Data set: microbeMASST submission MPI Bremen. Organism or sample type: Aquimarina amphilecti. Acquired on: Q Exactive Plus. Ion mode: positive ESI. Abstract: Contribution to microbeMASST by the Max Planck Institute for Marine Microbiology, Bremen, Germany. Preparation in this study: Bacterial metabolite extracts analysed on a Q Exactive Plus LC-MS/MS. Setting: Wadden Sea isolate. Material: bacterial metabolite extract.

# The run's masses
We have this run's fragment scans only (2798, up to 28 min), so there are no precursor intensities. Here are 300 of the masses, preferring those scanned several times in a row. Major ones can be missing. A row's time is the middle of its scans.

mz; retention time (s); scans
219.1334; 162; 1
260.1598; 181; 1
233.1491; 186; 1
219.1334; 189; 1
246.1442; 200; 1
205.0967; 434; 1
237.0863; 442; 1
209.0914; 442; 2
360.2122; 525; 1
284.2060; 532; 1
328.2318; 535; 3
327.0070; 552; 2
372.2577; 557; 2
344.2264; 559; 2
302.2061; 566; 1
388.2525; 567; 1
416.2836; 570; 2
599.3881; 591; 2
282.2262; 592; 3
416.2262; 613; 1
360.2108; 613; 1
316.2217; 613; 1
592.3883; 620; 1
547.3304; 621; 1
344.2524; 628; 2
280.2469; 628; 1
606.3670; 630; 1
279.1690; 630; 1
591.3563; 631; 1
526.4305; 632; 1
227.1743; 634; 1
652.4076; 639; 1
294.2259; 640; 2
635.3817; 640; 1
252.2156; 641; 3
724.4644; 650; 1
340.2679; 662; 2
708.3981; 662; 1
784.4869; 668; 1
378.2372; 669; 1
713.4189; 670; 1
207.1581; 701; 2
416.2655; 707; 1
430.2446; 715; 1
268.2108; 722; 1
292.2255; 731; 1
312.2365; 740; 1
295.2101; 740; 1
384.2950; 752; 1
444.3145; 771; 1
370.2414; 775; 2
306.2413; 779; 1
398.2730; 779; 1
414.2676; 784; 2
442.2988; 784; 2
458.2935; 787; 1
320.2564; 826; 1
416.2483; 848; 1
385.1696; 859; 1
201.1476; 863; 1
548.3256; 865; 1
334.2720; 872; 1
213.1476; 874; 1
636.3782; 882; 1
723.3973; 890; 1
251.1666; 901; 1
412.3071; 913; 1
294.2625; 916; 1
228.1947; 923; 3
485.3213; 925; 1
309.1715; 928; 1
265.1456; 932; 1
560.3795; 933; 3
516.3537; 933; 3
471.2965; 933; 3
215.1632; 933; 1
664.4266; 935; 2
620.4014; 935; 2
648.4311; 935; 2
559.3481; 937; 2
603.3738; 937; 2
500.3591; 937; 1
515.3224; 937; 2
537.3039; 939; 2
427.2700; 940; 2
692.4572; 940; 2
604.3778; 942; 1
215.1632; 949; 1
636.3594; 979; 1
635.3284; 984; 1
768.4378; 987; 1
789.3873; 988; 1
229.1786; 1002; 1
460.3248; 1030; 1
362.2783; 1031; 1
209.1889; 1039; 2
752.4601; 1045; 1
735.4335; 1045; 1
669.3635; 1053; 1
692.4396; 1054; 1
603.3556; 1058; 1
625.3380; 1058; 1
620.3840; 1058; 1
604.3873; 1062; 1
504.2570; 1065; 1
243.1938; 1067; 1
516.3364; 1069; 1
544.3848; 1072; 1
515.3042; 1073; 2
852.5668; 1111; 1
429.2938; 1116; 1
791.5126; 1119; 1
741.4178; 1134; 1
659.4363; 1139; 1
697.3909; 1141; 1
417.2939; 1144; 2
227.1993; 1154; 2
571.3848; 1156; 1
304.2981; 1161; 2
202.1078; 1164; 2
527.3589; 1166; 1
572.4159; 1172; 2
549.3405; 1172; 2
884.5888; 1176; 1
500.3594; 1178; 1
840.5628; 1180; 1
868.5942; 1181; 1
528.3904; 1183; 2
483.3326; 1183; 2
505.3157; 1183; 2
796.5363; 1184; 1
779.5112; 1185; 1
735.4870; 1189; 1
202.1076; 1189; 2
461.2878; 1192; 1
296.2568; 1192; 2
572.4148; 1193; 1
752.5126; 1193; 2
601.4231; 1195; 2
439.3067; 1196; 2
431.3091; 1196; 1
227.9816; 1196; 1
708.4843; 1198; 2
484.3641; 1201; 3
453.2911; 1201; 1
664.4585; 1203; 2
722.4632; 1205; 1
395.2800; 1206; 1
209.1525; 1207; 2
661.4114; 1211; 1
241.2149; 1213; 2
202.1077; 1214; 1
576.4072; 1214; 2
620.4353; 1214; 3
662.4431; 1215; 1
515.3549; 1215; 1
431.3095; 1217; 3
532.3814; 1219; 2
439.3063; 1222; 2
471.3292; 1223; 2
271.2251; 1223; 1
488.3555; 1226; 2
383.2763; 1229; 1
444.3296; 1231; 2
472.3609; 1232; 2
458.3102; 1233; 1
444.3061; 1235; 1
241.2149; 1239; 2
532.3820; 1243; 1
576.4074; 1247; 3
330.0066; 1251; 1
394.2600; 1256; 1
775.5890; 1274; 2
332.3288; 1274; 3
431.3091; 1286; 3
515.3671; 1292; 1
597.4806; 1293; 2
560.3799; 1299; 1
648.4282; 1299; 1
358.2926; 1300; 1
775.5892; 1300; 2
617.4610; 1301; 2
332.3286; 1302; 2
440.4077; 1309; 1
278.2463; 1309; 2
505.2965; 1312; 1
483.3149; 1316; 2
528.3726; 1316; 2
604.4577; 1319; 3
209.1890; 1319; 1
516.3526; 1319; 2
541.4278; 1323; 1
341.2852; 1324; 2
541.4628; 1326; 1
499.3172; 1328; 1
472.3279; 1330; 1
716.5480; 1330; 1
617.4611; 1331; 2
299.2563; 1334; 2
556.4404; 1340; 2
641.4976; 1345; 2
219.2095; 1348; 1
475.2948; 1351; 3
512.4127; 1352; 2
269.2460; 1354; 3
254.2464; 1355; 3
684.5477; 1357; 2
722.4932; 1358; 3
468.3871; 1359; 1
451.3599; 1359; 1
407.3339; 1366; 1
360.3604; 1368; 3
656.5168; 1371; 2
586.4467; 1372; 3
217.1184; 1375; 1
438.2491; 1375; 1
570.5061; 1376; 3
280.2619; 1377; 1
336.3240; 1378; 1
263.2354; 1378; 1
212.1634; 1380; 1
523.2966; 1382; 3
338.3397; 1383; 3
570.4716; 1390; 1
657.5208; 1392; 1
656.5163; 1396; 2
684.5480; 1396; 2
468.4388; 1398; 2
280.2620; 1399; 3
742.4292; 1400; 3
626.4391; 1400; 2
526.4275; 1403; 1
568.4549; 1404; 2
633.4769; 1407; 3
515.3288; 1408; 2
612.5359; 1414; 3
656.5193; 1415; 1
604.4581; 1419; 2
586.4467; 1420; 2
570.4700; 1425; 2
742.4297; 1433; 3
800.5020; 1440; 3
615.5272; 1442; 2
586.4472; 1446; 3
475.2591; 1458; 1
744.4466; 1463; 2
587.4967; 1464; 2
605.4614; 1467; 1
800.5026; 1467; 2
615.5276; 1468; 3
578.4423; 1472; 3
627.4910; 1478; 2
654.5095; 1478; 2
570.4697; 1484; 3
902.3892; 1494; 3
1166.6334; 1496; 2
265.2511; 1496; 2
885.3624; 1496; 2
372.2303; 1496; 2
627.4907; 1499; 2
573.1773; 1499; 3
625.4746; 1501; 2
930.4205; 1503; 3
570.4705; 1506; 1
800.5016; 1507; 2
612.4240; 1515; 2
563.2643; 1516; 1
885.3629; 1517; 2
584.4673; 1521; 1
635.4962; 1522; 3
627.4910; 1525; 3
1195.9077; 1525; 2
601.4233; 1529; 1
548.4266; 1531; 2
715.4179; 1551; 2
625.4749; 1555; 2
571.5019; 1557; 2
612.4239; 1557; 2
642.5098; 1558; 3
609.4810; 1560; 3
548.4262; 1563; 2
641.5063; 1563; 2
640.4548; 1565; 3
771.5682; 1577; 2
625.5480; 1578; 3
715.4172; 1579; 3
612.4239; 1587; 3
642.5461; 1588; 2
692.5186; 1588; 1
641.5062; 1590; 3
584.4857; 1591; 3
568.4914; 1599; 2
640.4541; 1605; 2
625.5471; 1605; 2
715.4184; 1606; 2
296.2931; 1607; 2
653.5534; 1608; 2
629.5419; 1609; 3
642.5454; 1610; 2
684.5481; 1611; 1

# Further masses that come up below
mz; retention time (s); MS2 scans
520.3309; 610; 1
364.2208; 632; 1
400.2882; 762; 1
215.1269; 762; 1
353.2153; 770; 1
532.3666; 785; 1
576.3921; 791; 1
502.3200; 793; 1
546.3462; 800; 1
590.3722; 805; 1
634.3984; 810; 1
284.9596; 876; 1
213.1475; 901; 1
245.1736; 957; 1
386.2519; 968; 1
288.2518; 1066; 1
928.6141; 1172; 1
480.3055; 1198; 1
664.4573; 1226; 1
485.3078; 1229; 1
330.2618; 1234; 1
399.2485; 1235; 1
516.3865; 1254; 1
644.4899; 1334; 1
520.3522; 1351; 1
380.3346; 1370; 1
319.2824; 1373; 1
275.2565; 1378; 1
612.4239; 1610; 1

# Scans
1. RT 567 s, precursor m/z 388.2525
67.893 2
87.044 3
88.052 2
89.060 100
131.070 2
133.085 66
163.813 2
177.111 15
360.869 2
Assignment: [M+NH4]+ of C16H34O9: Octaethylene glycol, OCCOCCOCCOCCOCCOCCOCCOCCO. Estimated probability 0.91. Likely class: Organooxygen compounds.
Ranked candidates for C16H34O9 [M+NH4]+:
  Octaethylene glycol, OCCOCCOCCOCCOCCOCCOCCOCCO: 0.91
  other: 0.09
Peak assignments:
  177.111 C8H17O4+ (*CCOCCOCCOCCO)
  133.085 C6H13O3+ (*CCOCCOCCO)
  89.060 C4H9O2+ (*CCOCCO)

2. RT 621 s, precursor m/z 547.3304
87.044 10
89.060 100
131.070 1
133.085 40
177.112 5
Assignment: Likely dodecaethylene glycol, OCCOCCOCCOCCOCCOCCOCCOCCOCCOCCOCCOCCO (C24H50O13, [M+H]+). Estimated probability 0.84. Likely class: Organooxygen compounds.
Ranked candidates for C24H50O13 [M+H]+:
  dodecaethylene glycol, OCCOCCOCCOCCOCCOCCOCCOCCOCCOCCOCCOCCO: 0.84
  other: 0.16
Peak assignments:
  177.112 C8H17O4+ (*CCOCCOCCOCCO)
  133.085 C6H13O3+ (*CCOCCOCCO)
  89.060 C4H9O2+ (*CCOCCO)
  87.044 C4H7O2+

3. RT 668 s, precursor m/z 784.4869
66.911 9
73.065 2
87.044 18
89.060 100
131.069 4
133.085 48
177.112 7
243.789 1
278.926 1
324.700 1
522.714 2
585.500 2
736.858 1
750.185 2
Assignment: Likely HO-PEG17-OH, OCCOCCOCCOCCOCCOCCOCCOCCOCCOCCOCCOCCOCCOCCOCCOCCOCCO (C34H70O18, [M+NH4]+). Estimated probability 0.87. Likely class: Organooxygen compounds.
Ranked candidates for C34H70O18 [M+NH4]+:
  HO-PEG17-OH, OCCOCCOCCOCCOCCOCCOCCOCCOCCOCCOCCOCCOCCOCCOCCOCCOCCO: 0.87
  other: 0.13
Peak assignments:
  177.112 C8H17O4+ (*CCOCCOCCOCCO)
  133.085 C6H13O3+ (*CCOCCOCCO)
  89.060 C4H9O2+ (*CCOCCO)
  87.044 C4H7O2+

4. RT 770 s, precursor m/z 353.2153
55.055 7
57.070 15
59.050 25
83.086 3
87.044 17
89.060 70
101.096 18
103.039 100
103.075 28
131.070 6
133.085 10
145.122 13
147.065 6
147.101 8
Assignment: Tentatively CCCCOCCOCCOCCOCCOCCOCC(=O)O (C16H32O8, [M+H]+). Estimated probability 0.53.
Ranked candidates for C16H32O8 [M+H]+:
  CCCCOCCOCCOCCOCCOCCOCC(=O)O: 0.53
  other: 0.47
Peak assignments:
  147.101 C7H15O3+
  147.065 C6H11O4+
  145.122 C8H17O2+
  133.085 C6H13O3+
  131.070 C6H11O3+
  103.075 C5H11O2+
  103.039 C4H7O3+
  101.096 C6H13O+
  89.060 C4H9O2+
  87.044 C4H7O2+
  59.050 C3H7O+
  57.070 C4H9+
  55.055 C4H7+

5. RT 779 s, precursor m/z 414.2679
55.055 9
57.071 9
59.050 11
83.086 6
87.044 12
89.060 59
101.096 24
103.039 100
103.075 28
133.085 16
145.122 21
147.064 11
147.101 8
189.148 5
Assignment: Tentatively CCCCOCCOCCOCCOCCOCCOCCOCC(=O)O (C18H36O9, [M+NH4]+). Estimated probability 0.66.
Ranked candidates for C18H36O9 [M+NH4]+:
  CCCCOCCOCCOCCOCCOCCOCCOCC(=O)O: 0.66
  CC(C)(C)OC(=O)COCCOCCOCCOCCOCCOCCO: 0.04
  other: 0.30
Peak assignments:
  189.148 C10H21O3+
  147.101 C7H15O3+
  147.064 C6H11O4+
  145.122 C8H17O2+
  133.085 C6H13O3+
  103.075 C5H11O2+
  103.039 C4H7O3+
  101.096 C6H13O+
  89.060 C4H9O2+
  87.044 C4H7O2+
  83.086 C6H11+
  59.050 C3H7O+
  57.071 C4H9+
  55.055 C4H7+

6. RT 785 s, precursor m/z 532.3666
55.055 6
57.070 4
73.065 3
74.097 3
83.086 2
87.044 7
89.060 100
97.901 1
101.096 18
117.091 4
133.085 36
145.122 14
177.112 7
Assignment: Tentatively CCCCOCCOCCOCCOCCOCCOCCOCCOCCOCCOCCO (C24H50O11, [M+NH4]+). Estimated probability 0.64. Likely class: Organooxygen compounds.
Ranked candidates for C24H50O11 [M+NH4]+:
  CCCCOCCOCCOCCOCCOCCOCCOCCOCCOCCOCCO: 0.64
  other: 0.36
Peak assignments:
  177.112 C8H17O4+
  145.122 C8H17O2+
  133.085 C6H13O3+
  101.096 C6H13O+
  89.060 C4H9O2+
  87.044 C4H7O2+
  55.055 C4H7+

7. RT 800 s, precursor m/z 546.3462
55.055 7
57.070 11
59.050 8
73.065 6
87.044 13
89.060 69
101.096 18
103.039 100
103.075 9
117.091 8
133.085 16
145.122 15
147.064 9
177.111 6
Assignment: Tentatively CCCCOCCOCCOCCOCCOCCOCCOCCOCCOCCOCC(=O)O (C24H48O12, [M+NH4]+). Estimated probability 0.66.
Ranked candidates for C24H48O12 [M+NH4]+:
  CCCCOCCOCCOCCOCCOCCOCCOCCOCCOCCOCC(=O)O: 0.66
  other: 0.34
Peak assignments:
  177.111 C8H17O4+
  147.064 C6H11O4+
  145.122 C8H17O2+
  133.085 C6H13O3+
  117.091 C6H13O2+
  103.075 C5H11O2+
  103.039 C4H7O3+
  101.096 C6H13O+
  89.060 C4H9O2+
  87.044 C4H7O2+
  73.065 C4H9O+
  59.050 C3H7O+
  57.070 C4H9+
  55.055 C4H7+

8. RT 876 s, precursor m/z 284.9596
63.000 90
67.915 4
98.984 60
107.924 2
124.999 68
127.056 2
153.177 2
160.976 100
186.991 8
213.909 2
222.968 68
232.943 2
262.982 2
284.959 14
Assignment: Neutral formula C6H12Cl3O4P ([M+H]+); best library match Tris(2-chloroethyl) phosphate, SMILES O=P(OCCCl)(OCCCl)OCCCl. Class: Organic acids and derivatives > Organic phosphoric acids and derivatives.

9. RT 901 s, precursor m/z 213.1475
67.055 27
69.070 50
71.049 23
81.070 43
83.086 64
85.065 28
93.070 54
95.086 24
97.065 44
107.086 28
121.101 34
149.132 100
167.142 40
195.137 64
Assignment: Level 2: Dodecanedioic acid | C12H22O4 | [M+H-H2O]+ | O=C(O)CCCCCCCCCCC(=O)O Chain isomers are possible. Belongs to Fatty Acyls.
Peak assignments:
  195.137 C12H19O2+ (H2O lost)
  167.142 C11H19O+ (CH2O2 lost)
  149.132 C11H17+ (CH2O2 + H2O lost)
  121.101 C9H13+ (C3H8O3 lost)
  107.086 C8H11+ (C4H10O3 lost)
  97.065 C6H9O+ (C6H12O2 lost)
  95.086 C7H11+ (C5H10O3 lost)
  93.070 C7H9+ (C5H12O3 lost)
  85.065 C5H9O+ (C7H12O2 lost)
  83.086 C6H11+ (C6H10O3 lost)
  81.070 C6H9+ (C6H12O3 lost)
  71.049 C4H7O+ (C8H14O2 lost)
  69.070 C5H9+ (C7H12O3 lost)
  67.055 C5H7+ (C7H14O3 lost)

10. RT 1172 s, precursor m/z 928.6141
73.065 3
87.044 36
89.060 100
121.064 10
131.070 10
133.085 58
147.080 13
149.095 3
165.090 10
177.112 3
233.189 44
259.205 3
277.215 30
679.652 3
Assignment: [M+NH4]+ of C46H86O17; a weak lead is CC(C)(C)CC(C)(C)c1ccc(OCCOCCOCCOCCOCCOCCOCCOCCOCCOCCOCCOCCOCCOCCOCCOCCO)cc1 or something close to it. Estimated probability 0.50.
Ranked candidates for C46H86O17 [M+NH4]+:
  CC(C)(C)CC(C)(C)c1ccc(OCCOCCOCCOCCOCCOCCOCCOCCOCCOCCOCCOCCOCCOCCOCCOCCO)cc1: 0.32
  CCCCCCCCc1ccc(OCCOCCOCCOCCOCCOCCOCCOCCOCCOCCOCCOCCOCCOCCOCCOCCO)cc1: 0.14
  other: 0.54
Peak assignments:
  277.215 C18H29O2+
  233.189 C16H25O+
  165.090 C10H13O2+
  147.080 C10H11O+
  133.085 C6H13O3+
  131.070 C6H11O3+
  121.064 C8H9O+
  89.060 C4H9O2+
  87.044 C4H7O2+

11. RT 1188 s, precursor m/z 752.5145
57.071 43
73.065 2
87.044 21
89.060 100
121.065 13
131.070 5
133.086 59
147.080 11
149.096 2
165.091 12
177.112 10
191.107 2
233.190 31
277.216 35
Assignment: Likely CC(C)(C)CC(C)(C)c1ccc(OCCOCCOCCOCCOCCOCCOCCOCCOCCOCCOCCOCCO)cc1 (C38H70O13, [M+NH4]+). Estimated probability 0.75. Likely class: Benzene and substituted derivatives.
Ranked candidates for C38H70O13 [M+NH4]+:
  CC(C)(C)CC(C)(C)c1ccc(OCCOCCOCCOCCOCCOCCOCCOCCOCCOCCOCCOCCO)cc1: 0.75
  CCCCCCCCc1ccc(OCCOCCOCCOCCOCCOCCOCCOCCOCCOCCOCCOCCO)cc1: 0.04
  other: 0.21
Peak assignments:
  277.216 C18H29O2+ (*CCOCCOc1ccc(C(C)(C)CC(C)(C)C)cc1)
  233.190 C16H25O+ (*CCOc1ccc(C(C)(C)CC(C)(C)C)cc1)
  177.112 C8H17O4+ (*CCOCCOCCOCCO)
  165.091 C10H13O2+
  147.080 C10H11O+
  133.086 C6H13O3+ (*CCOCCOCCO)
  131.070 C6H11O3+
  121.065 C8H9O+
  89.060 C4H9O2+ (*CCOCCO)
  87.044 C4H7O2+
  57.071 C4H9+ (*C(C)(C)C)

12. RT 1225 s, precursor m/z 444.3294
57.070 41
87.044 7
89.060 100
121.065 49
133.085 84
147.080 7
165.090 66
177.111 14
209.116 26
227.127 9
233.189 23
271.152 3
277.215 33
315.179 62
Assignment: Likely CC(C)(C)CC(C)(C)c1ccc(OCCOCCOCCOCCOCCO)cc1 (C24H42O6, [M+NH4]+). Estimated probability 0.76. Likely class: Benzene and substituted derivatives.
Ranked candidates for C24H42O6 [M+NH4]+:
  CC(C)(C)CC(C)(C)c1ccc(OCCOCCOCCOCCOCCO)cc1: 0.76
  other: 0.24
Peak assignments:
  315.179 C16H27O6+ (*c1ccc(OCCOCCOCCOCCOCCO)cc1)
  233.189 C16H25O+ (*CCOc1ccc(C(C)(C)CC(C)(C)C)cc1)
  227.127 C12H19O4+
  209.116 C12H17O3+
  165.090 C10H13O2+
  147.080 C10H11O+
  121.065 C8H9O+
  87.044 C4H7O2+
  57.070 C4H9+ (*C(C)(C)C)

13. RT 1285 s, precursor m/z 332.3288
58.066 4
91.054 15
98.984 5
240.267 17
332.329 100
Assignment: [M]+ of C23H42N: Benzyl-dimethyl-tetradecylammonium, CCCCCCCCCCCCCC[N+](C)(C)Cc1ccccc1, or an isomer much like it. Estimated probability 0.97. Likely class: Benzene and substituted derivatives.
Peak assignments:
  332.329 precursor
  240.267 C16H34N+ (C7H8 lost)
  91.054 C7H7+
  58.066 C3H8N+

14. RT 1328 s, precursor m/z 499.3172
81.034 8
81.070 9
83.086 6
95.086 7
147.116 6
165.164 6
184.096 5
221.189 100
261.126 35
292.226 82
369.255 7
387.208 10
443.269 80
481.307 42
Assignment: [M+H]+ of C26H46N2O5S; a weak lead is CCCCCCCCCCC=C=CCC(=O)SCCNC(=O)CCNC(=O)C(O)C(C)(C)CO or something close to it. Estimated probability 0.50.
Ranked candidates for C26H46N2O5S [M+H]+:
  CCCCCCCCCCC=C=CCC(=O)SCCNC(=O)CCNC(=O)C(O)C(C)(C)CO: 0.42
  CCCCCCCCCCC=C=CCC(=O)N(CCC(=O)NCCS)C(=O)C(O)C(C)(C)CO: 0.06
  other: 0.52
Peak assignments:
  481.307 C26H45N2O4S+ (H2O lost)
  443.269 C23H41NO5S+•
  387.208 C19H33NO5S+•
  369.255 C20H37N2O2S+ (C6H10O3 lost)
  292.226 C18H30NO2+
  221.189 C15H25O+
  184.096 C9H14NO3+
  165.164 C12H21+
  147.116 C11H15+
  95.086 C7H11+
  83.086 C6H11+
  81.070 C6H9+
  81.034 C5H5O+

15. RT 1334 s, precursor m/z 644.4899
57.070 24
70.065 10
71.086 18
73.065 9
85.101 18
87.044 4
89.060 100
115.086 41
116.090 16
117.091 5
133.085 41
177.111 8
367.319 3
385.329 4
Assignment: [M+NH4]+ of C32H66O11; a weak lead is CCCCCCCCCCCCOCCOCCOCCOCCOCCOCCOCCOCCOCCOCCO or something close to it. Estimated probability 0.51. Likely class: Organooxygen compounds.
Peak assignments:
  177.111 C8H17O4+
  133.085 C6H13O3+
  89.060 C4H9O2+
  87.044 C4H7O2+
  85.101 C6H13+
  73.065 C4H9O+
  71.086 C5H11+
  57.070 C4H9+

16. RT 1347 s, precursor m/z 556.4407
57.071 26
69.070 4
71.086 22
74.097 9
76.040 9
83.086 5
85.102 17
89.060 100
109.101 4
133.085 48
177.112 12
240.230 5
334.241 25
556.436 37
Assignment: [M+NH4]+ of C28H58O9; probably Octaethylene glycol monododecyl ether, CCCCCCCCCCCCOCCOCCOCCOCCOCCOCCOCCOCCO or a near isomer. Estimated probability 0.72. Likely class: Organooxygen compounds.
Peak assignments:
  556.436 precursor
  177.112 C8H17O4+
  133.085 C6H13O3+
  109.101 C8H13+
  89.060 C4H9O2+
  85.102 C6H13+
  83.086 C6H11+
  71.086 C5H11+
  69.070 C5H9+
  57.071 C4H9+

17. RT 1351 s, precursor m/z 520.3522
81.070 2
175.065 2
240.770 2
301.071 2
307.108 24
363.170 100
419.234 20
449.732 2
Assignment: Tentatively bis(2,4-ditert-butylphenyl) ethyl phosphate, CCOP(=O)(Oc1ccc(C(C)(C)C)cc1C(C)(C)C)Oc1ccc(C(C)(C)C)cc1C(C)(C)C (C30H47O4P, [M+NH4]+). Estimated probability 0.62.
Ranked candidates for C30H47O4P [M+NH4]+:
  bis(2,4-ditert-butylphenyl) ethyl phosphate, CCOP(=O)(Oc1ccc(C(C)(C)C)cc1C(C)(C)C)Oc1ccc(C(C)(C)C)cc1C(C)(C)C: 0.62
  other: 0.38
Peak assignments:
  419.234 C24H36O4P+ (C6H15N lost)
  363.170 C20H28O4P+ (C10H23N lost)
  307.108 C16H20O4P+

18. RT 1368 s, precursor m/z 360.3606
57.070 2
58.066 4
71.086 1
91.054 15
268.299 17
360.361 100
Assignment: [M]+ of C25H46N: Cetalkonium, CCCCCCCCCCCCCCCC[N+](C)(C)Cc1ccccc1, or an isomer much like it. Estimated probability 0.96. Likely class: Benzene and substituted derivatives.
Peak assignments:
  360.361 precursor
  268.299 C18H38N+ (C7H8 lost)
  91.054 C7H7+
  58.066 C3H8N+
  57.070 C4H9+

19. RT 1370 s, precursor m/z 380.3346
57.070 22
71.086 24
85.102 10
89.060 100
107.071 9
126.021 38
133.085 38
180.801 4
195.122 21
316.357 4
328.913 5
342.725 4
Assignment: [M+NH4]+ of C20H42O5; probably 3,6,9,12-Tetraoxatetracosan-1-ol, CCCCCCCCCCCCOCCOCCOCCOCCO or a near isomer. Estimated probability 0.79. Likely class: Organooxygen compounds.
Peak assignments:
  195.122 C8H19O5+ (C12H27N lost)
  107.071 C4H11O3+
  85.102 C6H13+
  71.086 C5H11+
  57.070 C4H9+

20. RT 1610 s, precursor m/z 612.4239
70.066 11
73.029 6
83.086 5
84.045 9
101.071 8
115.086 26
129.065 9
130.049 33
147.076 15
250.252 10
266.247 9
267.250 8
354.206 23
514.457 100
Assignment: [M+Na]+ of C32H63NO6S; a weak lead is CC(C)CCCCCCCCCC=CC(O)C(CS(=O)(=O)O)NC(=O)C(O)CCCCCCCCCCC(C)C or something close to it. Estimated probability 0.51. Likely class: Fatty Acyls. Another ion of the same compound would help confirm this.
Peak assignments:
  514.457 C32H61NNaO2+ (H2O4S lost)
  354.206 C17H33NNaO3S+
  266.247 C17H32NO+
  250.252 C17H32N+
  130.049 C5H8NO3+
  84.045 C4H6NO+
  83.086 C6H11+
  73.029 C3H5O2+
  70.066 C4H8N+

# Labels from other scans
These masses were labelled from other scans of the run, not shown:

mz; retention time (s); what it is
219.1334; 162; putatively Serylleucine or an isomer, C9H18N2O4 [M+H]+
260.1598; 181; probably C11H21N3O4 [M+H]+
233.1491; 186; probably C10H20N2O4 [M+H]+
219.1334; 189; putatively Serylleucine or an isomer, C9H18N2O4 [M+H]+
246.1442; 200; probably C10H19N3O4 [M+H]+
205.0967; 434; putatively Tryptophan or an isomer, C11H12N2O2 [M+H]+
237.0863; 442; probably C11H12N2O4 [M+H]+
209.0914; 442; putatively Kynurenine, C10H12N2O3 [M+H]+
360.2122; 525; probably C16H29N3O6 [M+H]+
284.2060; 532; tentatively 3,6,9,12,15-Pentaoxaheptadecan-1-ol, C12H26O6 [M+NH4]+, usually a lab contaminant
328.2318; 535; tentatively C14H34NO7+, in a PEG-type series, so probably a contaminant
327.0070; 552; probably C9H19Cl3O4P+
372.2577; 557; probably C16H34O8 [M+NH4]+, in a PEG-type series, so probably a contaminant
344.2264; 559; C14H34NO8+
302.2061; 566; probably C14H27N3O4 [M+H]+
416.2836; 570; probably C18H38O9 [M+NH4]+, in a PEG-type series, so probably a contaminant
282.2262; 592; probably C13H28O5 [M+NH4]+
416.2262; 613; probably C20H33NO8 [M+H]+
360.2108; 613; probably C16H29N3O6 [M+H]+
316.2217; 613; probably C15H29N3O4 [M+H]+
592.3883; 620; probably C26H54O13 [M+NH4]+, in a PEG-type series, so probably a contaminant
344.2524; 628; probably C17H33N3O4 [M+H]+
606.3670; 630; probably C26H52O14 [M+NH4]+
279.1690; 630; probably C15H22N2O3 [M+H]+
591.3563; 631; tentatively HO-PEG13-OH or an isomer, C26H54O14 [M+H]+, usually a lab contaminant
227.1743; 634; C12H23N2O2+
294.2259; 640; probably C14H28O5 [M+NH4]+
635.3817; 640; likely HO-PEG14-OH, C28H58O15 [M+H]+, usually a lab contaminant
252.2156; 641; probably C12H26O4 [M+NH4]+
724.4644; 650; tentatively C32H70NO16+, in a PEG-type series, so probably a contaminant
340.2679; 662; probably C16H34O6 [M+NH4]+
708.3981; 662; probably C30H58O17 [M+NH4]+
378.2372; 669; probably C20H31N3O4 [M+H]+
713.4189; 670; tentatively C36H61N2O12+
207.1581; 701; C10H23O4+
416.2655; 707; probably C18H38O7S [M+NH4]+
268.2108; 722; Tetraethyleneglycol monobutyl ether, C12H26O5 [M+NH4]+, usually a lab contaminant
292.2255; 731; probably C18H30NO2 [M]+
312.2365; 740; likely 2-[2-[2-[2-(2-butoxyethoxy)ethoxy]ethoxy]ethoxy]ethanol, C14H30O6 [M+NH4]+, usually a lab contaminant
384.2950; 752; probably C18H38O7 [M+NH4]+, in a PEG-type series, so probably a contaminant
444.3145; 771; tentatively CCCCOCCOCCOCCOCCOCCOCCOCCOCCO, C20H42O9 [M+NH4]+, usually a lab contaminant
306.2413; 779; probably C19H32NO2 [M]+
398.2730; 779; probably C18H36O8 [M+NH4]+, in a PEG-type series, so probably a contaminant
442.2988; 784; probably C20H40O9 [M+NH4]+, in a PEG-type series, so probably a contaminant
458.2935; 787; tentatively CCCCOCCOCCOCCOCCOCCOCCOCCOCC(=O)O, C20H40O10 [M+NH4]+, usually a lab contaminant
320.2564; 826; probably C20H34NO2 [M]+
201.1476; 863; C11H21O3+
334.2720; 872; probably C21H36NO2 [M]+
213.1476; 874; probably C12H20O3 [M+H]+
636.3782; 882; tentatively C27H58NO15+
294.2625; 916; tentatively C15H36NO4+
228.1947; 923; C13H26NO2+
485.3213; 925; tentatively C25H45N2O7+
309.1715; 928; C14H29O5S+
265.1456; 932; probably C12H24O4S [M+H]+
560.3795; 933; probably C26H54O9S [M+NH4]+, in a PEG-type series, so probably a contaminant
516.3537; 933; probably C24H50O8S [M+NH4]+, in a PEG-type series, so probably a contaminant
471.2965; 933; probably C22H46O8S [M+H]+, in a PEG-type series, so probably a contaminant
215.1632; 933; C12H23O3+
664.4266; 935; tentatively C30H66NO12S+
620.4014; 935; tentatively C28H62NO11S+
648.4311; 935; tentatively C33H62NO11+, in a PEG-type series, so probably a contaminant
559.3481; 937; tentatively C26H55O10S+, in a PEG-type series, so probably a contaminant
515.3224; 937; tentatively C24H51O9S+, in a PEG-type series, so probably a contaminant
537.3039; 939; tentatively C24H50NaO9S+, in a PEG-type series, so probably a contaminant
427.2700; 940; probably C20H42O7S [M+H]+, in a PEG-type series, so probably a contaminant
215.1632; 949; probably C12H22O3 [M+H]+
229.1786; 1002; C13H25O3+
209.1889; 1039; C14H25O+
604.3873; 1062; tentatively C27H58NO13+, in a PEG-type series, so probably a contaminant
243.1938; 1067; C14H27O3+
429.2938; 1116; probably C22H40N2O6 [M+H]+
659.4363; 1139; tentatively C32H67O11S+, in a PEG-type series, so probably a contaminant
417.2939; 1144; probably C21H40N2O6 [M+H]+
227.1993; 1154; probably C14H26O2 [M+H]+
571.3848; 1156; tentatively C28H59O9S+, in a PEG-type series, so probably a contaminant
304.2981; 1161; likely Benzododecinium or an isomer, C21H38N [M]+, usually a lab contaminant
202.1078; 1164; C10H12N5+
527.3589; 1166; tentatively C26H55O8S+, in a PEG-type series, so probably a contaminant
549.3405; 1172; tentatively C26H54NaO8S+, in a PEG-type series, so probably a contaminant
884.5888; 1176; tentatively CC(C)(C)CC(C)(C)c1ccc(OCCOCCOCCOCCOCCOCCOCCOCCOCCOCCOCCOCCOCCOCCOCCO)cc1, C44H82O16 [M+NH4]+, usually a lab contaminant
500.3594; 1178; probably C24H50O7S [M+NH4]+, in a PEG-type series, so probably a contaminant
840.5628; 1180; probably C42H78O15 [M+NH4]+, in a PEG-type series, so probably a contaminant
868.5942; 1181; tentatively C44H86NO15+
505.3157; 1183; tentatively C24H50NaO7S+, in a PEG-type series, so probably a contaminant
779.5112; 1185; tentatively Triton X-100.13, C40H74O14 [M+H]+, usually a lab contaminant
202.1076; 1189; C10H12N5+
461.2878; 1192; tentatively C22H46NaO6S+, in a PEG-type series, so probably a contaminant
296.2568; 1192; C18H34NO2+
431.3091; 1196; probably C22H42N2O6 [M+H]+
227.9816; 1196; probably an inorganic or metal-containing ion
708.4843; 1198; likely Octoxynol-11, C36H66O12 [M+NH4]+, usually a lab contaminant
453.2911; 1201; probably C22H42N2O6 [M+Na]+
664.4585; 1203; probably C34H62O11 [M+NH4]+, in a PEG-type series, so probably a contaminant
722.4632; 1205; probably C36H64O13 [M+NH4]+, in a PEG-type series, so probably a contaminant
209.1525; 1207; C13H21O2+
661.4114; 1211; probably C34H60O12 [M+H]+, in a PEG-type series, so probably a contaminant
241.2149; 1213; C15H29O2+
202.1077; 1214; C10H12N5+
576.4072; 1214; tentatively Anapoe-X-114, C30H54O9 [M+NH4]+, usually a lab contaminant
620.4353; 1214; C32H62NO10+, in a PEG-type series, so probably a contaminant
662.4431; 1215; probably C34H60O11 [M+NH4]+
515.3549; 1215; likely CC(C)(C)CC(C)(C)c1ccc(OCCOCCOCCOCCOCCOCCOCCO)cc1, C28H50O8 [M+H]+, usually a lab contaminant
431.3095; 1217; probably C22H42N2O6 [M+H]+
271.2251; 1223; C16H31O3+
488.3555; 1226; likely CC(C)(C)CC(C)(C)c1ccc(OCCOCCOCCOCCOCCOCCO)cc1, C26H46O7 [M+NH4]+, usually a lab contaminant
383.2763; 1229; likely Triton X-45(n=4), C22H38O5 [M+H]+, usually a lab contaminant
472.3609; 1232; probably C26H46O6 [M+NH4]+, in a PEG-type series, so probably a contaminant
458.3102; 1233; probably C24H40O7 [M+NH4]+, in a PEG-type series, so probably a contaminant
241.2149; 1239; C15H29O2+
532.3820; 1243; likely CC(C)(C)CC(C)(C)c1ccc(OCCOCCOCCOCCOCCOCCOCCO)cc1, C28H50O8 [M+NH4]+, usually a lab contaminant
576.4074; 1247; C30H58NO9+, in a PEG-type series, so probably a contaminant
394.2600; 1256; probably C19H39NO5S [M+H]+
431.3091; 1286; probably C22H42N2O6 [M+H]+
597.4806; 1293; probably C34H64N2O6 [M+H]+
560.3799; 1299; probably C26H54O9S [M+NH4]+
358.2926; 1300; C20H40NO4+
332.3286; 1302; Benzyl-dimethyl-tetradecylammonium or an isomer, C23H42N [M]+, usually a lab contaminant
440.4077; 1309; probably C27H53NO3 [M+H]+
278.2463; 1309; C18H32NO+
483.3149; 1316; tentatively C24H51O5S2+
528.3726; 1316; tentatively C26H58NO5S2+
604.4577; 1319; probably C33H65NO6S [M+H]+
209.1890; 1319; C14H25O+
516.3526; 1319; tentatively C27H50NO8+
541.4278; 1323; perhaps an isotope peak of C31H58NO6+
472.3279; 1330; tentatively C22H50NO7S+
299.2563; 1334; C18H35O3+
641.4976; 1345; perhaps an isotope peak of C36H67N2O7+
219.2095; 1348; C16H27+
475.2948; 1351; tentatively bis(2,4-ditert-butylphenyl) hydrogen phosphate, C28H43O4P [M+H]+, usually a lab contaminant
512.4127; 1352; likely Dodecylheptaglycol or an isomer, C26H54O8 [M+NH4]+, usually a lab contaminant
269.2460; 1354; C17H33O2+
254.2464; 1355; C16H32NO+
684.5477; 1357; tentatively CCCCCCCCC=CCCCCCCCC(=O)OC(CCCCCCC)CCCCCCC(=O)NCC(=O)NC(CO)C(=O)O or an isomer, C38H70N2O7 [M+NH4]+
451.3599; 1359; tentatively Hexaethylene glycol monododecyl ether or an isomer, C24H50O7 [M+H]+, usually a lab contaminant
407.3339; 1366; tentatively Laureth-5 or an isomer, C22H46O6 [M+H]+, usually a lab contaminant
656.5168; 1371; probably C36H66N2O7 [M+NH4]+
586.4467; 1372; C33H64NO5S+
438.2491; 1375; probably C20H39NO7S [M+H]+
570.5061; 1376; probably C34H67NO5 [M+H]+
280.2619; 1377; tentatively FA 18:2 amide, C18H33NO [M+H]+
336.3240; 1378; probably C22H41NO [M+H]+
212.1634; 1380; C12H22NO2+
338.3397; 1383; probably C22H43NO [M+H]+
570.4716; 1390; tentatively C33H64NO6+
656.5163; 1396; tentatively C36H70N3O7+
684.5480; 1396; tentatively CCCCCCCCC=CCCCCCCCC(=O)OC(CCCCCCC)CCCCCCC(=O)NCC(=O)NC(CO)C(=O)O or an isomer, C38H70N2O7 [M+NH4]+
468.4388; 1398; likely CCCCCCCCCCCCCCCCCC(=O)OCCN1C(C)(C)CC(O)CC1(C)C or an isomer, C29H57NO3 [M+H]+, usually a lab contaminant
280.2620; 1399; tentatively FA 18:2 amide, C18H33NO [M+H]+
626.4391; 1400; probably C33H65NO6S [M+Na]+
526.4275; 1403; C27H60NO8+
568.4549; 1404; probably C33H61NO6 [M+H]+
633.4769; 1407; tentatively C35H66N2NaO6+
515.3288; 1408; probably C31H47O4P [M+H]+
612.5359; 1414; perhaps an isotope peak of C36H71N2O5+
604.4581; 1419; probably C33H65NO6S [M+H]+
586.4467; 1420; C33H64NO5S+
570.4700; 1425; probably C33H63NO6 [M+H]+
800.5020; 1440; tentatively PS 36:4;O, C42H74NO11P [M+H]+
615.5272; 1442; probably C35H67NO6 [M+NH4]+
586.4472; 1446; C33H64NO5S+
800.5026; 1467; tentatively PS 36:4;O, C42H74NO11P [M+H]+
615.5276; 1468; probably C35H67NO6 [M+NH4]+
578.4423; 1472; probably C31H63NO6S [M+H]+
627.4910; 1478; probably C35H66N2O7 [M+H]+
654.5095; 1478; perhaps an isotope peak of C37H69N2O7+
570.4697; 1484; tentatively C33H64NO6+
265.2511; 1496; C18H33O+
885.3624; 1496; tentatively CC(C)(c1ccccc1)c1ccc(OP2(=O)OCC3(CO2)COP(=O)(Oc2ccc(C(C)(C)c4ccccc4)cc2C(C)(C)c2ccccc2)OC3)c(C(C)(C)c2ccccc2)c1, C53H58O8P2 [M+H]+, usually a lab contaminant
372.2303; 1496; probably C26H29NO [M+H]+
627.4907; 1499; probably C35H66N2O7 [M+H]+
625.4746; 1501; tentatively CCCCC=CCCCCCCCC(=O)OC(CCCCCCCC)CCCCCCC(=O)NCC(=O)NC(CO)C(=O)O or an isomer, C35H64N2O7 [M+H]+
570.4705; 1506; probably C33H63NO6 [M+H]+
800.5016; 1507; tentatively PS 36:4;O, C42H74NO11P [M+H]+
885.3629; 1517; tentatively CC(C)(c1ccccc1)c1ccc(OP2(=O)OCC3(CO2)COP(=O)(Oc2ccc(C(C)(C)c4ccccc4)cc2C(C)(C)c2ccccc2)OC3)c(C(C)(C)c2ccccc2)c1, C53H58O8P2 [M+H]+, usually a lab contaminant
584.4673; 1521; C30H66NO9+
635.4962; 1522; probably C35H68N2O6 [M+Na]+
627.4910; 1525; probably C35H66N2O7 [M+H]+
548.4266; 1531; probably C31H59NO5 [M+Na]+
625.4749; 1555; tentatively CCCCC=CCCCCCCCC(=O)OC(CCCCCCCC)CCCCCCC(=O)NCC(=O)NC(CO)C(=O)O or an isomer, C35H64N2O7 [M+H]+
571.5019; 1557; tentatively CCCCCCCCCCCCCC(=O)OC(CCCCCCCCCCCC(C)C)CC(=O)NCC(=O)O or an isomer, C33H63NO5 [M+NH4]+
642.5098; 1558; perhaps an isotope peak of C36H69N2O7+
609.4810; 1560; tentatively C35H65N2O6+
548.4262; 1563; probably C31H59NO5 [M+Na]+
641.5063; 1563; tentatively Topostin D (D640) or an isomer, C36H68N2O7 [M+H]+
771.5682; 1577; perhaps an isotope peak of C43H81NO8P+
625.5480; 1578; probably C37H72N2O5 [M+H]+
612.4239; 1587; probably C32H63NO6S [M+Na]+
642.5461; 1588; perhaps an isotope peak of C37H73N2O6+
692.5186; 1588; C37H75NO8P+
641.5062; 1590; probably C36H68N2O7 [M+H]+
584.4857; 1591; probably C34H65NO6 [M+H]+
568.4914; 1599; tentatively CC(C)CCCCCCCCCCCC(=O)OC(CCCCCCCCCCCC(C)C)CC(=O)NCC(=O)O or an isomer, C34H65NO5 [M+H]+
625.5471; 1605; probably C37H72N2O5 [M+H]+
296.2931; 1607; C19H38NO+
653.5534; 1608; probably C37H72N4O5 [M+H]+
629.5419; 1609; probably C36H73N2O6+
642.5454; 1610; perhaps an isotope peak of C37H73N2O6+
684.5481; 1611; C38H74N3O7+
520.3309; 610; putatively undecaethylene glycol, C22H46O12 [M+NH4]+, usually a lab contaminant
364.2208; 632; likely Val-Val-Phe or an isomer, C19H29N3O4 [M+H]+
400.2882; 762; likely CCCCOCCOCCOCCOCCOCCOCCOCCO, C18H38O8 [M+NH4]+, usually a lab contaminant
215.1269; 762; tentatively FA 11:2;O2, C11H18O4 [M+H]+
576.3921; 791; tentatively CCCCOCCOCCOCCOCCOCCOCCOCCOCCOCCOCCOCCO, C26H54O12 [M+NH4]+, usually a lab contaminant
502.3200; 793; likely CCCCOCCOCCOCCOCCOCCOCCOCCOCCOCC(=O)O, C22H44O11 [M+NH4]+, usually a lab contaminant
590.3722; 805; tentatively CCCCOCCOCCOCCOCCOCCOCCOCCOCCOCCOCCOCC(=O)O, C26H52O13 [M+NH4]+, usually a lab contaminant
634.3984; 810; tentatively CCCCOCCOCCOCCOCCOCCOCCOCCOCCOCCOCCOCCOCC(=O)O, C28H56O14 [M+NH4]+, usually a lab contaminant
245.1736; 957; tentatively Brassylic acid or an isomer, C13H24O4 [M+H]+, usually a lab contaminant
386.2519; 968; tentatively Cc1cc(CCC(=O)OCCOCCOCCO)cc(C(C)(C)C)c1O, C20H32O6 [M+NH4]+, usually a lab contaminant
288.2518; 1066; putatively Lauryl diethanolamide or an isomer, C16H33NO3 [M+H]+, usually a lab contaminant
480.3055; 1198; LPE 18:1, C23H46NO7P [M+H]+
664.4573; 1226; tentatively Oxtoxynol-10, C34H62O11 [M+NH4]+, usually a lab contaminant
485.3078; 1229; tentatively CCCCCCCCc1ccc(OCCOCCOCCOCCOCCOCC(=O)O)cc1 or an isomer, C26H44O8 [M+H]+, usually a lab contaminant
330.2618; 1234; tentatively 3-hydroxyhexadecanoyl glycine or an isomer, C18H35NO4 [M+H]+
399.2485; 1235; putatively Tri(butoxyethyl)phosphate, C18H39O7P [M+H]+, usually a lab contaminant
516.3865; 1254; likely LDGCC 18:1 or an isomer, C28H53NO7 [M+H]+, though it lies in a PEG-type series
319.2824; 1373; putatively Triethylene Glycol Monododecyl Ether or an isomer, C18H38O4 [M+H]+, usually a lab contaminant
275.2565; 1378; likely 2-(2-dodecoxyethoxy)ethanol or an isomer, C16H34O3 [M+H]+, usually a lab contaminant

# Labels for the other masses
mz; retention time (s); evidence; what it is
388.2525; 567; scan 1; Octaethylene glycol, C16H34O9 [M+NH4]+, usually a lab contaminant
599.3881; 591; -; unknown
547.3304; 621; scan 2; likely dodecaethylene glycol, C24H50O13 [M+H]+, usually a lab contaminant
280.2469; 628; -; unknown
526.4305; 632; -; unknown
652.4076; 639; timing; probably [M+NH4]+ of the molecule that gives 635.3817 (likely HO-PEG14-OH), usually a lab contaminant
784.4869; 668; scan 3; likely HO-PEG17-OH, C34H70O18 [M+NH4]+, usually a lab contaminant
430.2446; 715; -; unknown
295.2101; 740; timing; probably [M+H]+ of the molecule that gives 312.2365 (C14H30O6), usually a lab contaminant
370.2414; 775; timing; probably [M+NH4]+ of the molecule that gives 353.2153 (tentatively CCCCOCCOCCOCCOCCOCCOCC(=O)O), usually a lab contaminant
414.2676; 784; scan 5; tentatively CCCCOCCOCCOCCOCCOCCOCCOCC(=O)O, C18H36O9 [M+NH4]+, usually a lab contaminant
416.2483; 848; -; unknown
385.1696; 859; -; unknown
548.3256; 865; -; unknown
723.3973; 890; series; probably an ethoxylated polymer, one of a series 44.026 Da apart in neutral mass
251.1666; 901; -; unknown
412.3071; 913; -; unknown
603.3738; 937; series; probably an ethoxylated polymer, one of a series 44.026 Da apart in neutral mass
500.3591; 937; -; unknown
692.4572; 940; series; probably an ethoxylated polymer, one of a series 44.026 Da apart in neutral mass
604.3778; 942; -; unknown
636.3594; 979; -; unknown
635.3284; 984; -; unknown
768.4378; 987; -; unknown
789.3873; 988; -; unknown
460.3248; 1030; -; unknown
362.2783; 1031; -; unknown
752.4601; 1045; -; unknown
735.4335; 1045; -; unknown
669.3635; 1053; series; probably an ethoxylated polymer, one of a series 44.026 Da apart in neutral mass
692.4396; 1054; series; probably an ethoxylated polymer, one of a series 44.026 Da apart in neutral mass
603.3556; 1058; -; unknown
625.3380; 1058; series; probably an ethoxylated polymer, one of a series 44.026 Da apart in neutral mass
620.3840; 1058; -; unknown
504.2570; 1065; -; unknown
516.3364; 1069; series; probably an ethoxylated polymer, one of a series 44.026 Da apart in neutral mass
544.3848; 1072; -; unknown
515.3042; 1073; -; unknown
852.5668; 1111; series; probably an ethoxylated polymer, one of a series 44.026 Da apart in neutral mass
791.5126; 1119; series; probably an ethoxylated polymer, one of a series 44.026 Da apart in neutral mass
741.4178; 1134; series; probably an ethoxylated polymer, one of a series 44.026 Da apart in neutral mass
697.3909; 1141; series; probably an ethoxylated polymer, one of a series 44.026 Da apart in neutral mass
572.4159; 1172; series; probably an ethoxylated polymer, one of a series 44.026 Da apart in neutral mass
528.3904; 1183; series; probably an ethoxylated polymer, one of a series 44.026 Da apart in neutral mass
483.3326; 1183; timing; probably [M+H]+ of the molecule that gives 500.3594 (C24H50O7S), in a PEG-type series, so probably a contaminant
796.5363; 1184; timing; probably [M+NH4]+ of the molecule that gives 779.5112 (tentatively Triton X-100.13), usually a lab contaminant
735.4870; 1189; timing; probably [M+H]+ of the molecule that gives 752.5126 (C38H70O13), usually a lab contaminant
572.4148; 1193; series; probably an ethoxylated polymer, one of a series 44.026 Da apart in neutral mass
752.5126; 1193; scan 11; likely CC(C)(C)CC(C)(C)c1ccc(OCCOCCOCCOCCOCCOCCOCCOCCOCCOCCOCCOCCO)cc1, C38H70O13 [M+NH4]+, usually a lab contaminant
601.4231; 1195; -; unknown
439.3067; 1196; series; probably an ethoxylated polymer, one of a series 44.026 Da apart in neutral mass
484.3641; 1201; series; probably an ethoxylated polymer, one of a series 44.026 Da apart in neutral mass
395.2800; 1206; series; probably an ethoxylated polymer, one of a series 44.026 Da apart in neutral mass
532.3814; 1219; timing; probably [M+NH4]+ of the molecule that gives 515.3549 (C28H50O8), usually a lab contaminant
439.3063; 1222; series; probably an ethoxylated polymer, one of a series 44.026 Da apart in neutral mass
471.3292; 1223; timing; probably [M+H]+ of the molecule that gives 488.3555 (C26H46O7), usually a lab contaminant
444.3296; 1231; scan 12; likely CC(C)(C)CC(C)(C)c1ccc(OCCOCCOCCOCCOCCO)cc1, C24H42O6 [M+NH4]+, usually a lab contaminant
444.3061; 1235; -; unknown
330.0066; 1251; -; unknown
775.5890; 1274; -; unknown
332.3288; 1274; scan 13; Benzyl-dimethyl-tetradecylammonium or an isomer, C23H42N [M]+, usually a lab contaminant
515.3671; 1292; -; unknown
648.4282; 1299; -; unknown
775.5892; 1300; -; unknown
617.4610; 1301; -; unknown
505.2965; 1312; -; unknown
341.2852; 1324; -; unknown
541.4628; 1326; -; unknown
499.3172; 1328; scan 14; tentatively CCCCCCCCCCC=C=CCC(=O)SCCNC(=O)CCNC(=O)C(O)C(C)(C)CO or an isomer, C26H46N2O5S [M+H]+
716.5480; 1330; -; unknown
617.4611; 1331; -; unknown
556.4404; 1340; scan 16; likely Octaethylene glycol monododecyl ether or an isomer, C28H58O9 [M+NH4]+, usually a lab contaminant
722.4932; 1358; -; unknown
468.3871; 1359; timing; probably [M+NH4]+ of the molecule that gives 451.3599 (tentatively Hexaethylene glycol monododecyl ether or an isomer), usually a lab contaminant
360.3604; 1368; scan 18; Cetalkonium or an isomer, C25H46N [M]+, usually a lab contaminant
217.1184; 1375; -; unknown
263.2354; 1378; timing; probably [M+H-NH3]+ of the molecule that gives 280.2619 (tentatively FA 18:2 amide)
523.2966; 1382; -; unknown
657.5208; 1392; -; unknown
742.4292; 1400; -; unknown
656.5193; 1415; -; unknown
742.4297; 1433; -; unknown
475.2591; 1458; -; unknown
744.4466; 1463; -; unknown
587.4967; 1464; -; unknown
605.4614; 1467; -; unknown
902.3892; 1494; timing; probably [M+NH4]+ of the molecule that gives 885.3624 (C53H58O8P2), usually a lab contaminant
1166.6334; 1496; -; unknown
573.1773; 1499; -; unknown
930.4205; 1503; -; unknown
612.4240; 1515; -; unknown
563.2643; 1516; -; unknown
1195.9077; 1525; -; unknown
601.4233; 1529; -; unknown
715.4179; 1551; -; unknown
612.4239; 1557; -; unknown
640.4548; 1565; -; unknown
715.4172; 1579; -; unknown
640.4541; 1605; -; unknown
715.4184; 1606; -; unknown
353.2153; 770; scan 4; tentatively CCCCOCCOCCOCCOCCOCCOCC(=O)O, C16H32O8 [M+H]+, usually a lab contaminant
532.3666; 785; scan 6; tentatively CCCCOCCOCCOCCOCCOCCOCCOCCOCCOCCOCCO, C24H50O11 [M+NH4]+, usually a lab contaminant
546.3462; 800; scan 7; tentatively CCCCOCCOCCOCCOCCOCCOCCOCCOCCOCCOCC(=O)O, C24H48O12 [M+NH4]+, usually a lab contaminant
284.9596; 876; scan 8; putatively Tris(2-chloroethyl) phosphate, C6H12Cl3O4P [M+H]+, usually a lab contaminant
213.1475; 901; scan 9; putatively Dodecanedioic acid or an isomer, C12H22O4 [M+H-H2O]+
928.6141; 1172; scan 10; tentatively CC(C)(C)CC(C)(C)c1ccc(OCCOCCOCCOCCOCCOCCOCCOCCOCCOCCOCCOCCOCCOCCOCCOCCO)cc1 or an isomer, C46H86O17 [M+NH4]+, usually a lab contaminant
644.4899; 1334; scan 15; tentatively CCCCCCCCCCCCOCCOCCOCCOCCOCCOCCOCCOCCOCCOCCO or an isomer, C32H66O11 [M+NH4]+, usually a lab contaminant
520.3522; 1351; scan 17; tentatively bis(2,4-ditert-butylphenyl) ethyl phosphate, C30H47O4P [M+NH4]+, usually a lab contaminant
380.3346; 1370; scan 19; likely 3,6,9,12-Tetraoxatetracosan-1-ol or an isomer, C20H42O5 [M+NH4]+, usually a lab contaminant
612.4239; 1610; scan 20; tentatively CC(C)CCCCCCCCCC=CC(O)C(CS(=O)(=O)O)NC(=O)C(O)CCCCCCCCCCC(C)C or an isomer, C32H63NO6S [M+Na]+

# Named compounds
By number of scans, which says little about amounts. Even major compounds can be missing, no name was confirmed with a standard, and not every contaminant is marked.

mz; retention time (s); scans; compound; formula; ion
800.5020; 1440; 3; tentatively PS 36:4;O; C42H74NO11P; [M+H]+
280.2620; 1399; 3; tentatively FA 18:2 amide; C18H33NO; [M+H]+
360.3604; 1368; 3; Cetalkonium or an isomer, usually a lab contaminant; C25H46N; [M]+
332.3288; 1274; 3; Benzyl-dimethyl-tetradecylammonium or an isomer, usually a lab contaminant; C23H42N; [M]+
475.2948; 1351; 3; tentatively bis(2,4-ditert-butylphenyl) hydrogen phosphate, usually a lab contaminant; C28H43O4P; [M+H]+
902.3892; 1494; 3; tentatively CC(C)(c1ccccc1)c1ccc(OP2(=O)OCC3(CO2)COP(=O)(Oc2ccc(C(C)(C)c4ccccc4)cc2C(C)(C)c2ccccc2)OC3)c(C(C)(C)c2ccccc2)c1, usually a lab contaminant; C53H58O8P2; probably [M+NH4]+
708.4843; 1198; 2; likely Octoxynol-11, usually a lab contaminant; C36H66O12; [M+NH4]+
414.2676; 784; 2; tentatively CCCCOCCOCCOCCOCCOCCOCCOCC(=O)O, usually a lab contaminant; C18H36O9; [M+NH4]+
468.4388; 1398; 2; likely CCCCCCCCCCCCCCCCCC(=O)OCCN1C(C)(C)CC(O)CC1(C)C or an isomer, usually a lab contaminant; C29H57NO3; [M+H]+
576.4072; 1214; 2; tentatively Anapoe-X-114, usually a lab contaminant; C30H54O9; [M+NH4]+
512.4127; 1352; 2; likely Dodecylheptaglycol or an isomer, usually a lab contaminant; C26H54O8; [M+NH4]+
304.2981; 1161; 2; likely Benzododecinium or an isomer, usually a lab contaminant; C21H38N; [M]+
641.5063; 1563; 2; tentatively Topostin D (D640) or an isomer; C36H68N2O7; [M+H]+
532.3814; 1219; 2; likely CC(C)(C)CC(C)(C)c1ccc(OCCOCCOCCOCCOCCOCCOCCO)cc1, usually a lab contaminant; C28H50O8; probably [M+NH4]+
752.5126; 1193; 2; likely CC(C)(C)CC(C)(C)c1ccc(OCCOCCOCCOCCOCCOCCOCCOCCOCCOCCOCCOCCO)cc1, usually a lab contaminant; C38H70O13; [M+NH4]+
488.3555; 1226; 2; likely CC(C)(C)CC(C)(C)c1ccc(OCCOCCOCCOCCOCCOCCO)cc1, usually a lab contaminant; C26H46O7; [M+NH4]+
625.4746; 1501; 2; tentatively CCCCC=CCCCCCCCC(=O)OC(CCCCCCCC)CCCCCCC(=O)NCC(=O)NC(CO)C(=O)O or an isomer; C35H64N2O7; [M+H]+
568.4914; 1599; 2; tentatively CC(C)CCCCCCCCCCCC(=O)OC(CCCCCCCCCCCC(C)C)CC(=O)NCC(=O)O or an isomer; C34H65NO5; [M+H]+
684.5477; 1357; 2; tentatively CCCCCCCCC=CCCCCCCCC(=O)OC(CCCCCCC)CCCCCCC(=O)NCC(=O)NC(CO)C(=O)O or an isomer; C38H70N2O7; [M+NH4]+
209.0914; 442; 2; putatively Kynurenine; C10H12N2O3; [M+H]+
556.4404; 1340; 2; likely Octaethylene glycol monododecyl ether or an isomer, usually a lab contaminant; C28H58O9; [M+NH4]+
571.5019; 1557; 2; tentatively CCCCCCCCCCCCCC(=O)OC(CCCCCCCCCCCC(C)C)CC(=O)NCC(=O)O or an isomer; C33H63NO5; [M+NH4]+
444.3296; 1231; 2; likely CC(C)(C)CC(C)(C)c1ccc(OCCOCCOCCOCCOCCO)cc1, usually a lab contaminant; C24H42O6; [M+NH4]+
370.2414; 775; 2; tentatively CCCCOCCOCCOCCOCCOCCOCC(=O)O, usually a lab contaminant; C16H32O8; probably [M+NH4]+
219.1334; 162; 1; putatively Serylleucine or an isomer; C9H18N2O4; [M+H]+
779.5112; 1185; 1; tentatively Triton X-100.13, usually a lab contaminant; C40H74O14; [M+H]+
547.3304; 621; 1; likely dodecaethylene glycol, usually a lab contaminant; C24H50O13; [M+H]+
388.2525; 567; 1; Octaethylene glycol, usually a lab contaminant; C16H34O9; [M+NH4]+
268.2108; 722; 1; Tetraethyleneglycol monobutyl ether, usually a lab contaminant; C12H26O5; [M+NH4]+
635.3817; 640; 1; likely HO-PEG14-OH, usually a lab contaminant; C28H58O15; [M+H]+
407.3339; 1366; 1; tentatively Laureth-5 or an isomer, usually a lab contaminant; C22H46O6; [M+H]+
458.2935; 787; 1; tentatively CCCCOCCOCCOCCOCCOCCOCCOCCOCC(=O)O, usually a lab contaminant; C20H40O10; [M+NH4]+
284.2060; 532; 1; tentatively 3,6,9,12,15-Pentaoxaheptadecan-1-ol, usually a lab contaminant; C12H26O6; [M+NH4]+
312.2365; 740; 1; likely 2-[2-[2-[2-(2-butoxyethoxy)ethoxy]ethoxy]ethoxy]ethanol, usually a lab contaminant; C14H30O6; [M+NH4]+
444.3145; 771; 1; tentatively CCCCOCCOCCOCCOCCOCCOCCOCCOCCO, usually a lab contaminant; C20H42O9; [M+NH4]+
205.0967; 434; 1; putatively Tryptophan or an isomer; C11H12N2O2; [M+H]+
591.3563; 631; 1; tentatively HO-PEG13-OH or an isomer, usually a lab contaminant; C26H54O14; [M+H]+
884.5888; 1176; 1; tentatively CC(C)(C)CC(C)(C)c1ccc(OCCOCCOCCOCCOCCOCCOCCOCCOCCOCCOCCOCCOCCOCCOCCO)cc1, usually a lab contaminant; C44H82O16; [M+NH4]+
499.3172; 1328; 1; tentatively CCCCCCCCCCC=C=CCC(=O)SCCNC(=O)CCNC(=O)C(O)C(C)(C)CO or an isomer; C26H46N2O5S; [M+H]+
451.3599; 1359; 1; tentatively Hexaethylene glycol monododecyl ether or an isomer, usually a lab contaminant; C24H50O7; [M+H]+
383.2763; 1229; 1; likely Triton X-45(n=4), usually a lab contaminant; C22H38O5; [M+H]+
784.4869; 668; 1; likely HO-PEG17-OH, usually a lab contaminant; C34H70O18; [M+NH4]+
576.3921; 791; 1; tentatively CCCCOCCOCCOCCOCCOCCOCCOCCOCCOCCOCCOCCO, usually a lab contaminant; C26H54O12; [M+NH4]+
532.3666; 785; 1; tentatively CCCCOCCOCCOCCOCCOCCOCCOCCOCCOCCOCCO, usually a lab contaminant; C24H50O11; [M+NH4]+
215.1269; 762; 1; tentatively FA 11:2;O2; C11H18O4; [M+H]+
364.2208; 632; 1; likely Val-Val-Phe or an isomer; C19H29N3O4; [M+H]+
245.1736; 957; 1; tentatively Brassylic acid or an isomer, usually a lab contaminant; C13H24O4; [M+H]+
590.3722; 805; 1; tentatively CCCCOCCOCCOCCOCCOCCOCCOCCOCCOCCOCCOCC(=O)O, usually a lab contaminant; C26H52O13; [M+NH4]+
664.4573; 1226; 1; tentatively Oxtoxynol-10, usually a lab contaminant; C34H62O11; [M+NH4]+
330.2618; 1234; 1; tentatively 3-hydroxyhexadecanoyl glycine or an isomer; C18H35NO4; [M+H]+
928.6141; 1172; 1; tentatively CC(C)(C)CC(C)(C)c1ccc(OCCOCCOCCOCCOCCOCCOCCOCCOCCOCCOCCOCCOCCOCCOCCOCCO)cc1 or an isomer, usually a lab contaminant; C46H86O17; [M+NH4]+
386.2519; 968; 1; tentatively Cc1cc(CCC(=O)OCCOCCOCCO)cc(C(C)(C)C)c1O, usually a lab contaminant; C20H32O6; [M+NH4]+
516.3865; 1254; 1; likely LDGCC 18:1 or an isomer; C28H53NO7; [M+H]+
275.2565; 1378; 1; likely 2-(2-dodecoxyethoxy)ethanol or an isomer, usually a lab contaminant; C16H34O3; [M+H]+
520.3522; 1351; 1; tentatively bis(2,4-ditert-butylphenyl) ethyl phosphate, usually a lab contaminant; C30H47O4P; [M+NH4]+
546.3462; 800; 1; tentatively CCCCOCCOCCOCCOCCOCCOCCOCCOCCOCCOCC(=O)O, usually a lab contaminant; C24H48O12; [M+NH4]+
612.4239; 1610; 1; tentatively CC(C)CCCCCCCCCC=CC(O)C(CS(=O)(=O)O)NC(=O)C(O)CCCCCCCCCCC(C)C or an isomer; C32H63NO6S; [M+Na]+
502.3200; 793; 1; likely CCCCOCCOCCOCCOCCOCCOCCOCCOCCOCC(=O)O, usually a lab contaminant; C22H44O11; [M+NH4]+
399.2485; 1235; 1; putatively Tri(butoxyethyl)phosphate, usually a lab contaminant; C18H39O7P; [M+H]+
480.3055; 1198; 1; LPE 18:1; C23H46NO7P; [M+H]+
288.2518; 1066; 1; putatively Lauryl diethanolamide or an isomer, usually a lab contaminant; C16H33NO3; [M+H]+
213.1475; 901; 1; putatively Dodecanedioic acid or an isomer; C12H22O4; [M+H-H2O]+
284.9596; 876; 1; putatively Tris(2-chloroethyl) phosphate, usually a lab contaminant; C6H12Cl3O4P; [M+H]+
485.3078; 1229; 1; tentatively CCCCCCCCc1ccc(OCCOCCOCCOCCOCCOCC(=O)O)cc1 or an isomer, usually a lab contaminant; C26H44O8; [M+H]+
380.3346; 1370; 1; likely 3,6,9,12-Tetraoxatetracosan-1-ol or an isomer, usually a lab contaminant; C20H42O5; [M+NH4]+
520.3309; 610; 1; putatively undecaethylene glycol, usually a lab contaminant; C22H46O12; [M+NH4]+
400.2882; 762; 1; likely CCCCOCCOCCOCCOCCOCCOCCOCCO, usually a lab contaminant; C18H38O8; [M+NH4]+
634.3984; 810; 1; tentatively CCCCOCCOCCOCCOCCOCCOCCOCCOCCOCCOCCOCCOCC(=O)O, usually a lab contaminant; C28H56O14; [M+NH4]+
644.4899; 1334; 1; tentatively CCCCCCCCCCCCOCCOCCOCCOCCOCCOCCOCCOCCOCCOCCO or an isomer, usually a lab contaminant; C32H66O11; [M+NH4]+
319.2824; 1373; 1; putatively Triethylene Glycol Monododecyl Ether or an isomer, usually a lab contaminant; C18H38O4; [M+H]+